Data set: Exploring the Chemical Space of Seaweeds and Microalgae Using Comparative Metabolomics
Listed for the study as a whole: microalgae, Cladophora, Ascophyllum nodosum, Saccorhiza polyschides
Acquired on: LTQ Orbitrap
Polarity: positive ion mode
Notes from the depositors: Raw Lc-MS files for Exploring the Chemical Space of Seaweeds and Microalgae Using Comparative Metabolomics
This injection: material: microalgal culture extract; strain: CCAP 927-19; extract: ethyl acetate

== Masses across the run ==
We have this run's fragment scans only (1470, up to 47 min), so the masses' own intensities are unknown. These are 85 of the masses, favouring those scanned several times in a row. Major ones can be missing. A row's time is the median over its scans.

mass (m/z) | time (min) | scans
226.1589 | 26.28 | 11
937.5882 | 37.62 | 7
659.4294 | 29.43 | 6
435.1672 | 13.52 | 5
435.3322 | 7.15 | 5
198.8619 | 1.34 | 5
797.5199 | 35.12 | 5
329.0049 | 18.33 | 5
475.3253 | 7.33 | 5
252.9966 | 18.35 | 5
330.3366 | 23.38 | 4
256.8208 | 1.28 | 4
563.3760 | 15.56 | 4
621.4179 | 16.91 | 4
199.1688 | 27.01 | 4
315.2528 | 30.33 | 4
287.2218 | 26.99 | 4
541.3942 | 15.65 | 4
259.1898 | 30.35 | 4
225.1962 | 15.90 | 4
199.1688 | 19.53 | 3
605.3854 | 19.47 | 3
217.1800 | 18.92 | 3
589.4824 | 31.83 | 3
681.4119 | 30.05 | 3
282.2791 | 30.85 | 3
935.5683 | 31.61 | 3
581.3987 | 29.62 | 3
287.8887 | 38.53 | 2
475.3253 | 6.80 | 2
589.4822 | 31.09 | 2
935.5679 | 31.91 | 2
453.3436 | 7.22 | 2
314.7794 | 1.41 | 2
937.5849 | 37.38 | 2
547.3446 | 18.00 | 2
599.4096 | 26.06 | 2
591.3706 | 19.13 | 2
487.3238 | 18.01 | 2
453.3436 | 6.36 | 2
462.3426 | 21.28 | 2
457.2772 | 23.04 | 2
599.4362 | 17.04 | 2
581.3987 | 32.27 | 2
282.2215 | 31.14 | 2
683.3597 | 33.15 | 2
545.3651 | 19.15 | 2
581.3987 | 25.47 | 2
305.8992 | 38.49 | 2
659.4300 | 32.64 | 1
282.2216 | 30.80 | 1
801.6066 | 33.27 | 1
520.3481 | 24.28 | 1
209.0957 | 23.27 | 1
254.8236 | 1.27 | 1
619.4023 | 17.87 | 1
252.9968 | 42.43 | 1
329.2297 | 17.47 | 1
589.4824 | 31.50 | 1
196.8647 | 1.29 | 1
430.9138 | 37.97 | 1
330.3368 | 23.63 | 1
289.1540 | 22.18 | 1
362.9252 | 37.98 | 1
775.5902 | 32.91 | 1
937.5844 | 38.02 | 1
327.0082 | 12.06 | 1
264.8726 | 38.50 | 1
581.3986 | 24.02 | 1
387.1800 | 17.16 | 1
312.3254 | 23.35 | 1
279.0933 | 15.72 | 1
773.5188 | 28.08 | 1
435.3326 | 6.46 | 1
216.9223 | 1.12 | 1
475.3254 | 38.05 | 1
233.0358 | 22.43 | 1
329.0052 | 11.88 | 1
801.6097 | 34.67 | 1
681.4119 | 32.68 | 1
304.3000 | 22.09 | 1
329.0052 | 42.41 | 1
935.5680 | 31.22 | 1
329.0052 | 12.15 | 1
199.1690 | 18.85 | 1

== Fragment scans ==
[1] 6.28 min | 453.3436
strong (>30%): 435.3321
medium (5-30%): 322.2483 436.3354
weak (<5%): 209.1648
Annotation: Tentatively O=C1CCCCCNC(=O)CCCCCNC(=O)CCCCCNC(=O)CCCCCN1 (C24H44N4O4, [M+H]+). Class: Lactams.
Chance of each structure for C24H44N4O4 [M+H]+: O=C1CCCCCNC(=O)CCCCCNC(=O)CCCCCNC(=O)CCCCCN1 (0.65); other (0.35)
Peak formulas, by exact mass: 435.3321: C24H43N4O3+; 322.2483: C18H32N3O2+; 209.1648: C12H21N2O+

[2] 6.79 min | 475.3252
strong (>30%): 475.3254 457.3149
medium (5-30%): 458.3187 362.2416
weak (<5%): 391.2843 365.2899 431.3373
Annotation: Ion C24H44N4NaO4+, likely [M+Na]+ of C24H44N4O4; structure open.
Chance of each structure for C24H44N4O4 [M+Na]+: O=C1CCCCCNC(=O)CCCCCNC(=O)CCCCCNC(=O)CCCCCN1 (0.25); CC(C)CC1NC(=O)C(CC(C)C)NC(=O)C(CC(C)C)NC(=O)C(CC(C)C)NC1=O (0.16); O=C1CCCCC(=O)NCCCCCCNC(=O)CCCCC(=O)NCCCCCCN1 (0.04); other (0.55)
Peak formulas, by exact mass: 475.3254: C24H44N4NaO4+ (precursor); 457.3149: C24H42N4NaO3+; 362.2416: C18H33N3NaO3+

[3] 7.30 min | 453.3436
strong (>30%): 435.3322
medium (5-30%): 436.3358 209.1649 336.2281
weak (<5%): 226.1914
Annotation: Tentatively O=C1CCCCC(=O)NCCCCCCNC(=O)CCCCC(=O)NCCCCCCN1 (C24H44N4O4, [M+H]+). Class: Lactams.
Chance of each structure for C24H44N4O4 [M+H]+: O=C1CCCCC(=O)NCCCCCCNC(=O)CCCCC(=O)NCCCCCCN1 (0.65); O=C1CCCCCNC(=O)CCCCCNC(=O)CCCCCNC(=O)CCCCCN1 (0.08); other (0.27)
Peak formulas, by exact mass: 435.3322: C24H43N4O3+; 336.2281: C18H30N3O3+; 226.1914: C12H24N3O+; 209.1649: C12H21N2O+

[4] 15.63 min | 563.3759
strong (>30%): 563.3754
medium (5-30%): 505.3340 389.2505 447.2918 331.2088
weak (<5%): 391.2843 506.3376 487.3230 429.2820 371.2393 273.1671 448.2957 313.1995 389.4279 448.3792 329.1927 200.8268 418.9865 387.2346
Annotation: Tentatively PPG (9), CC(O)COC(C)COC(C)COC(C)COC(C)COC(C)COC(C)COC(C)COC(C)CO or a related isomer (C27H56O10, [M+Na]+).
Chance of each structure for C27H56O10 [M+Na]+: PPG (9), CC(O)COC(C)COC(C)COC(C)COC(C)COC(C)COC(C)COC(C)COC(C)CO (0.48); other (0.52)
Peak formulas, by exact mass: 563.3754: C27H56NaO10+ (precursor); 505.3340: C24H50NaO9+; 487.3230: C24H48NaO8+; 447.2918: C21H44NaO8+; 429.2820: C21H42NaO7+; 391.2843: C24H39O4+; 389.2505: C18H38NaO7+; 387.2346: C18H36NaO7+; 371.2393: C18H36NaO6+; 331.2088: C15H32NaO6+; 329.1927: C15H30NaO6+; 273.1671: C12H26NaO5+

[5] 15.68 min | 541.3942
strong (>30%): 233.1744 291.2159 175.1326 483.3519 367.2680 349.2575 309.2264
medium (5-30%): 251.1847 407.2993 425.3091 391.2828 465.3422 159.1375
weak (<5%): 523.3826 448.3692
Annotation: [M+H]+ of C27H56O10, probably PPG (9), CC(O)COC(C)COC(C)COC(C)COC(C)COC(C)COC(C)COC(C)COC(C)CO.
Chance of each structure for C27H56O10 [M+H]+: PPG (9), CC(O)COC(C)COC(C)COC(C)COC(C)COC(C)COC(C)COC(C)COC(C)CO (0.74); other (0.26)
Peak formulas, by exact mass: 523.3826: C27H55O9+; 483.3519: C24H51O9+; 465.3422: C24H49O8+; 407.2993: C21H43O7+; 367.2680: C18H39O7+; 349.2575: C18H37O6+; 309.2264: C15H33O6+; 291.2159: C15H31O5+; 251.1847: C12H27O5+; 233.1744: C12H25O4+; 175.1326: C9H19O3+; 159.1375: C9H19O2+

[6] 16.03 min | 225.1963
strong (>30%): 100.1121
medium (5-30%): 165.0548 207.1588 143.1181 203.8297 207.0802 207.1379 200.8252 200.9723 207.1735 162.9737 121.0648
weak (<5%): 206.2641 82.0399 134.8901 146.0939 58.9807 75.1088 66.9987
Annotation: Dicyclohexylurea, O=C(NC1CCCCC1)NC1CCCCC1; C13H24N2O, [M+H]+. No standard was run. This scan alone may not settle the call.
Chance of each structure for C13H24N2O [M+H]+: Dicyclohexylurea, O=C(NC1CCCCC1)NC1CCCCC1 (0.91); other (0.09)
Peak formulas, by exact mass: 143.1181: C7H15N2O+ (*NC(=O)NC1CCCCC1); 121.0648: C8H9O+; 100.1121: C6H14N+ (*NC1CCCCC1)

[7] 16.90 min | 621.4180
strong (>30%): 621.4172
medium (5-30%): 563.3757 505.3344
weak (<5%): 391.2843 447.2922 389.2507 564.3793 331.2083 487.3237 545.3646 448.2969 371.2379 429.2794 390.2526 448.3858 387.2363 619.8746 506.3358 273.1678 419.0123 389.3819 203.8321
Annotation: [M+Na]+ of C30H62O11, probably PPG (10), CC(O)COC(C)COC(C)COC(C)COC(C)COC(C)COC(C)COC(C)COC(C)COC(C)CO.
Chance of each structure for C30H62O11 [M+Na]+: PPG (10), CC(O)COC(C)COC(C)COC(C)COC(C)COC(C)COC(C)COC(C)COC(C)COC(C)CO (0.74); CC(O)COC(C)COC(C)COC(C)COC(C)COCC(C)OCC(C)OCC(C)OCC(C)OCC(C)O (0.05); other (0.21)
Peak formulas, by exact mass: 621.4172: C30H62NaO11+ (precursor); 563.3757: C27H56NaO10+; 545.3646: C27H54NaO9+; 505.3344: C24H50NaO9+; 487.3237: C24H48NaO8+; 447.2922: C21H44NaO8+; 389.2507: C18H38NaO7+; 387.2363: C18H36NaO7+; 331.2083: C15H32NaO6+; 273.1678: C12H26NaO5+

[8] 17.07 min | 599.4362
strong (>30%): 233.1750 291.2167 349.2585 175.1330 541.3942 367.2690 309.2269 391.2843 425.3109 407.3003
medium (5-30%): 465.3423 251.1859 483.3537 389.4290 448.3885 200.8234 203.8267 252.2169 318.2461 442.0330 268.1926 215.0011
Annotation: Tentatively PPG (10), CC(O)COC(C)COC(C)COC(C)COC(C)COC(C)COC(C)COC(C)COC(C)COC(C)CO (C30H62O11, [M+H]+). Class: Organooxygen compounds.
Chance of each structure for C30H62O11 [M+H]+: PPG (10), CC(O)COC(C)COC(C)COC(C)COC(C)COC(C)COC(C)COC(C)COC(C)COC(C)CO (0.68); other (0.32)
Peak formulas, by exact mass: 541.3942: C27H57O10+; 483.3537: C24H51O9+; 465.3423: C24H49O8+; 425.3109: C21H45O8+; 407.3003: C21H43O7+; 367.2690: C18H39O7+; 349.2585: C18H37O6+; 309.2269: C15H33O6+; 291.2167: C15H31O5+; 251.1859: C12H27O5+; 233.1750: C12H25O4+; 175.1330: C9H19O3+

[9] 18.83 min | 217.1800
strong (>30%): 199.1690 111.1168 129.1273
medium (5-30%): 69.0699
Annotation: Ion C12H25O3+, likely [M+H]+ of C12H24O3; structure open.
Chance of each structure for C12H24O3 [M+H]+: CC(C)C(=O)OCC(C)(C)C(O)C(C)C (0.10); 3-hydroxy-2,4,4-trimethylpentyl 2-methylpropanoate, CC(C)C(=O)OCC(C)C(O)C(C)(C)C (0.03); other (0.87)
Peak formulas, by exact mass: 199.1690: C12H23O2+; 129.1273: C8H17O+; 111.1168: C8H15+; 69.0699: C5H9+

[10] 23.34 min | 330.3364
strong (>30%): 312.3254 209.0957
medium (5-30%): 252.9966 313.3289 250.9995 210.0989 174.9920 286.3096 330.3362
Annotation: Ion C20H44NO2+, likely [M+H]+ of C20H43NO2; structure open. Some main peaks are unassigned, so the spectrum may be mixed.

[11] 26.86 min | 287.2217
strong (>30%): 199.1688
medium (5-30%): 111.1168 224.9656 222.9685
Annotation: Ion C16H31O4+, likely [M+H]+ of C16H30O4; structure open.
Chance of each structure for C16H30O4 [M+H]+: 2,2,4-Trimethyl-1,3-pentadienol diisobutyrate, CC(C)C(=O)OCC(C)(C)C(OC(=O)C(C)C)C(C)C (0.19); CCCOC(=O)C(C)(C)CCC(C)(C)C(=O)OCCC (in silico) (0.04); dipropyl 2-(2-methylpropyl)-2-propan-2-ylpropanedioate, CCCOC(=O)C(CC(C)C)(C(=O)OCCC)C(C)C (0.03); other (0.74)
Peak formulas, by exact mass: 199.1688: C12H23O2+; 111.1168: C8H15+

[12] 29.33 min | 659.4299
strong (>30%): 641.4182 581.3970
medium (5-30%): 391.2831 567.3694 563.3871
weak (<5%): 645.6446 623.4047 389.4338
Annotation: Fucoxanthin, CC(=O)OC1CC(C)(C)C(=C=CC(C)=CC=CC(C)=CC=CC=C(C)C=CC=C(C)C(=O)CC23OC2(C)CC(O)CC3(C)C)C(C)(O)C1; C42H58O6, [M+H]+. No standard was run.
Chance of each structure for C42H58O6 [M+H]+: Fucoxanthin, CC(=O)OC1CC(C)(C)C(=C=CC(C)=CC=CC(C)=CC=CC=C(C)C=CC=C(C)C(=O)CC23OC2(C)CC(O)CC3(C)C)C(C)(O)C1 (0.91); other (0.09)
Peak formulas, by exact mass: 641.4182: C42H57O5+; 567.3694: C35H51O6+; 563.3871: C40H51O2+; 391.2831: C24H39O4+

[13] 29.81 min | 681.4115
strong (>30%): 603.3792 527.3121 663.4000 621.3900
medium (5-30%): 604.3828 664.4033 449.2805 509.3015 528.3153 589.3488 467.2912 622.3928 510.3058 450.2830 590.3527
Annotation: Tentatively Fucoxanthin, CC(=O)OC1CC(C)(C)C(=C=CC(C)=CC=CC(C)=CC=CC=C(C)C=CC=C(C)C(=O)CC23OC2(C)CC(O)CC3(C)C)C(C)(O)C1 (C42H58O6, [M+Na]+). Class: Prenol lipids.
Chance of each structure for C42H58O6 [M+Na]+: Fucoxanthin, CC(=O)OC1CC(C)(C)C(=C=CC(C)=CC=CC(C)=CC=CC=C(C)C=CC=C(C)C(=O)CC23OC2(C)CC(O)CC3(C)C)C(C)(O)C1 (0.65); CC(=O)OC1CC(C)(C)C2(C=CC(C)=CC=CC(C)=CC=CC=C(C)C=CC=C(C)C(=O)CC34OC3(C)CC(O)CC4(C)C)OC2(C)C1 (0.03); other (0.32)
Peak formulas, by exact mass: 663.4000: C42H56NaO5+; 621.3900: C40H54NaO4+; 603.3792: C40H52NaO3+; 589.3488: C35H50NaO6+; 527.3121: C33H44NaO4+; 509.3015: C33H42NaO3+; 467.2912: C31H40NaO2+; 449.2805: C31H38NaO+

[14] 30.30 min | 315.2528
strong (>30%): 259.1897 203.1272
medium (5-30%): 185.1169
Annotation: [M+H]+ of C18H34O4, probably Dibutyl sebacate, CCCCOC(=O)CCCCCCCCC(=O)OCCCC. Class: Fatty Acyls.
Chance of each structure for C18H34O4 [M+H]+: Dibutyl sebacate, CCCCOC(=O)CCCCCCCCC(=O)OCCCC (0.87); other (0.13)
Peak formulas, by exact mass: 259.1897: C14H27O4+ (*OC(=O)CCCCCCCCC(=O)OCCCC); 203.1272: C10H19O4+; 185.1169: C10H17O3+

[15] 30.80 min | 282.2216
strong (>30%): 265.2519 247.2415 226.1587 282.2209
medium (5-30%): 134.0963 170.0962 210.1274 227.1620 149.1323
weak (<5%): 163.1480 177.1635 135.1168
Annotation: Ion C20H28N+, likely [M+H]+ of C20H27N; structure open. Some main peaks are unassigned, so the spectrum may be mixed.

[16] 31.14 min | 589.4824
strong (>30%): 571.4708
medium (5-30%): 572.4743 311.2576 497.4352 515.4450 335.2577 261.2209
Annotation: Ion C37H65O5+, likely [M+H]+ of C37H64O5; structure open. Class: Glycerolipids.
Peak formulas, by exact mass: 571.4708: C37H63O4+; 515.4450: C34H59O3+; 497.4352: C34H57O2+; 335.2577: C21H35O3+; 311.2576: C19H35O3+; 261.2209: C18H29O+

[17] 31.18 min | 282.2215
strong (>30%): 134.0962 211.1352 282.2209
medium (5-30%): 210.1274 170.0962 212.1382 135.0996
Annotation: Ion C20H28N+, likely [M+H]+ of C20H27N; structure open. Class: Benzene and substituted derivatives.
Chance of each structure for C20H27N [M+H]+: N-phenyl-4-(2,4,4-trimethylpentan-2-yl)aniline, CC(C)(C)CC(C)(C)c1ccc(Nc2ccccc2)cc1 (0.32); DBDPA, CC(C)(C)c1ccc(Nc2ccc(C(C)(C)C)cc2)cc1 (0.04); other (0.64)
Peak formulas, by exact mass: 282.2209: C20H28N+ (precursor); 211.1352: C15H17N+•; 210.1274: C15H16N+; 170.0962: C12H12N+; 134.0962: C9H12N+

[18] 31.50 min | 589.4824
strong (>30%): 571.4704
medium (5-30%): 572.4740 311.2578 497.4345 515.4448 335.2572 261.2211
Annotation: Ion C37H65O5+, likely [M+H]+ of C37H64O5; structure open.
Peak formulas, by exact mass: 571.4704: C37H63O4+; 515.4448: C34H59O3+; 497.4345: C34H57O2+; 335.2572: C21H35O3+; 311.2578: C19H35O3+; 261.2211: C18H29O+

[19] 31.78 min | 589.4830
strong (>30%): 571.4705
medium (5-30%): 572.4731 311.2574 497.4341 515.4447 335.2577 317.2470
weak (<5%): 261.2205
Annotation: Ion C37H65O5+, likely [M+H]+ of C37H64O5; structure open. Class: Glycerolipids.
Peak formulas, by exact mass: 571.4705: C37H63O4+; 515.4447: C34H59O3+; 497.4341: C34H57O2+; 335.2577: C21H35O3+; 317.2470: C21H33O2+; 311.2574: C19H35O3+; 261.2205: C18H29O+

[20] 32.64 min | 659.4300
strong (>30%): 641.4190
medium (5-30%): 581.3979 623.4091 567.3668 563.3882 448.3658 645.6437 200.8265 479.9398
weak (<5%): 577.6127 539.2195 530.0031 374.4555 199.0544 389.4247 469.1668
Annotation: [M+H]+ of C42H58O6, probably Fucoxanthin, CC(=O)OC1CC(C)(C)C(=C=CC(C)=CC=CC(C)=CC=CC=C(C)C=CC=C(C)C(=O)CC23OC2(C)CC(O)CC3(C)C)C(C)(O)C1.
Chance of each structure for C42H58O6 [M+H]+: Fucoxanthin, CC(=O)OC1CC(C)(C)C(=C=CC(C)=CC=CC(C)=CC=CC=C(C)C=CC=C(C)C(=O)CC23OC2(C)CC(O)CC3(C)C)C(C)(O)C1 (0.88); other (0.12)
Peak formulas, by exact mass: 641.4190: C42H57O5+; 623.4091: C42H55O4+; 581.3979: C40H53O3+; 567.3668: C35H51O6+; 563.3882: C40H51O2+

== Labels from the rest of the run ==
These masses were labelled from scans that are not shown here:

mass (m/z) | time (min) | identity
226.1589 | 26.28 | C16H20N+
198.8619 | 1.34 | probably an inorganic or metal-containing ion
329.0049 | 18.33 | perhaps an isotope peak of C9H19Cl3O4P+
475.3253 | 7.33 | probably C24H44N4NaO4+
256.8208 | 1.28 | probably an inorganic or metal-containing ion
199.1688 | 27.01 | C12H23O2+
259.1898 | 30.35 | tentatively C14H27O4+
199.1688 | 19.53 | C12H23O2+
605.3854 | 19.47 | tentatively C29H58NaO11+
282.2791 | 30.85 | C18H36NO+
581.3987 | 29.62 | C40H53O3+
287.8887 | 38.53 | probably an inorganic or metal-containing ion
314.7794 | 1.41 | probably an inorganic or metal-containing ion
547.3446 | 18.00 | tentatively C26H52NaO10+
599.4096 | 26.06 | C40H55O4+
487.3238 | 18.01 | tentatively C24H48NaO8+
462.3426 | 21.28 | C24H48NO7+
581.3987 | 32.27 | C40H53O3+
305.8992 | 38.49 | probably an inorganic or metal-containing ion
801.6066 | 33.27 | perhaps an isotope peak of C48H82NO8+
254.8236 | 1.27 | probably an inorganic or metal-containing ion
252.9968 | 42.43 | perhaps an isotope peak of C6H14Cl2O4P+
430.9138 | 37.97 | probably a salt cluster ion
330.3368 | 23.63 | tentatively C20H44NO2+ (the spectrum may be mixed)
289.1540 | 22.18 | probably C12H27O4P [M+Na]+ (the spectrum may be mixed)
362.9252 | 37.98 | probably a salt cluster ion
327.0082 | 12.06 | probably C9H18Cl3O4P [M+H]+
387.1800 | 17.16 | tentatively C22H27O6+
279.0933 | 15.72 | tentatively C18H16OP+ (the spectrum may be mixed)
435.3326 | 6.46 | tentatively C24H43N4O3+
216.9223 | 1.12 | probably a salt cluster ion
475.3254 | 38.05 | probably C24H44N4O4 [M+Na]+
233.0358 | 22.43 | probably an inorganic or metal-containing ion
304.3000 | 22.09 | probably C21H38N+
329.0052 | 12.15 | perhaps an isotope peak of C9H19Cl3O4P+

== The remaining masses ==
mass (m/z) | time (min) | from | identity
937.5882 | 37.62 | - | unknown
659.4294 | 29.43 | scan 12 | Fucoxanthin, C42H58O6 [M+H]+
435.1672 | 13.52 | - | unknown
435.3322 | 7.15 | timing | probably [M+H-H2O]+ of the molecule that gives 453.3436 (tentatively O=C1CCCCC(=O)NCCCCCCNC(=O)CCCCC(=O)NCCCCCCN1), usually a lab contaminant
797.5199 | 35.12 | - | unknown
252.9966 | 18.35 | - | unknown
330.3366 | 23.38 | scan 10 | probably C20H43NO2 [M+H]+ (the spectrum may be mixed)
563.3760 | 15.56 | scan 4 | tentatively PPG (9) or an isomer, C27H56O10 [M+Na]+, usually a lab contaminant
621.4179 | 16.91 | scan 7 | likely PPG (10), C30H62O11 [M+Na]+, usually a lab contaminant
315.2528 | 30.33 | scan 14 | likely Dibutyl sebacate, C18H34O4 [M+H]+, usually a lab contaminant
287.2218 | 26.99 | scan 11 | probably C16H30O4 [M+H]+
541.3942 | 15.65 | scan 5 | likely PPG (9), C27H56O10 [M+H]+, usually a lab contaminant
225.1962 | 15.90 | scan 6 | likely Dicyclohexylurea, C13H24N2O [M+H]+, usually a lab contaminant
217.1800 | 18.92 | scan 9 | probably C12H24O3 [M+H]+
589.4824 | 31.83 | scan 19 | probably C37H64O5 [M+H]+
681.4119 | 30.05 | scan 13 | tentatively Fucoxanthin, C42H58O6 [M+Na]+
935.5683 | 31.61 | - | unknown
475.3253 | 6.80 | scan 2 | probably C24H44N4O4 [M+Na]+
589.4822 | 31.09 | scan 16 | probably C37H64O5 [M+H]+
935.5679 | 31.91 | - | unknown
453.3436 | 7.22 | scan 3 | tentatively O=C1CCCCC(=O)NCCCCCCNC(=O)CCCCC(=O)NCCCCCCN1, C24H44N4O4 [M+H]+, usually a lab contaminant
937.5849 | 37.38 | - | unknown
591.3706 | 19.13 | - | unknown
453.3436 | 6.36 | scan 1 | tentatively O=C1CCCCCNC(=O)CCCCCNC(=O)CCCCCNC(=O)CCCCCN1, C24H44N4O4 [M+H]+, usually a lab contaminant
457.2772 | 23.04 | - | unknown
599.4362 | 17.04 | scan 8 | tentatively PPG (10), C30H62O11 [M+H]+, usually a lab contaminant
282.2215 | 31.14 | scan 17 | probably C20H27N [M+H]+
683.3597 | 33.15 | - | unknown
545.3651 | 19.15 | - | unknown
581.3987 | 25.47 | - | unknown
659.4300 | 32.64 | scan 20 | likely Fucoxanthin, C42H58O6 [M+H]+
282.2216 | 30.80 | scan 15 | probably C20H27N [M+H]+ (the spectrum may be mixed)
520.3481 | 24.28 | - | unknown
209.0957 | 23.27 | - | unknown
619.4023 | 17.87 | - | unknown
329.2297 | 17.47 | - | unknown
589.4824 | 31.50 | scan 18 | probably C37H64O5 [M+H]+
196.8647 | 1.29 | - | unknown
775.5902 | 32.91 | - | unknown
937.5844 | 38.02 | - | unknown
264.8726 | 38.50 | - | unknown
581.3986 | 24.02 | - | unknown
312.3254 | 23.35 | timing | probably [M+H-H2O]+ of the molecule that gives 330.3366 (C20H43NO2)
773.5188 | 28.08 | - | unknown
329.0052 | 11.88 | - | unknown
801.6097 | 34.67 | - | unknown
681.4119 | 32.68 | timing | probably [M+Na]+ of the molecule that gives 659.4300 (likely Fucoxanthin)
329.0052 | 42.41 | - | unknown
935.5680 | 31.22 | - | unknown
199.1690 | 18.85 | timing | probably [M+H-H2O]+ of the molecule that gives 217.1800 (C12H24O3)

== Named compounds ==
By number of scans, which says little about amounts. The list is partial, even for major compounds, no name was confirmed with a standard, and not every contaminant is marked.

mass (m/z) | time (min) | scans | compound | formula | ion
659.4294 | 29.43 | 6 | Fucoxanthin | C42H58O6 | [M+H]+
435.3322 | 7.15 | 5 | tentatively O=C1CCCCC(=O)NCCCCCCNC(=O)CCCCC(=O)NCCCCCCN1, usually a lab contaminant | C24H44N4O4 | probably [M+H-H2O]+
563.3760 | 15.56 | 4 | tentatively PPG (9) or an isomer, usually a lab contaminant | C27H56O10 | [M+Na]+
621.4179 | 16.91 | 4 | likely PPG (10), usually a lab contaminant | C30H62O11 | [M+Na]+
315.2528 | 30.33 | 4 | likely Dibutyl sebacate, usually a lab contaminant | C18H34O4 | [M+H]+
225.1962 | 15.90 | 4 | likely Dicyclohexylurea, usually a lab contaminant | C13H24N2O | [M+H]+
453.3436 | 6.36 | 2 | tentatively O=C1CCCCCNC(=O)CCCCCNC(=O)CCCCCNC(=O)CCCCCN1, usually a lab contaminant | C24H44N4O4 | [M+H]+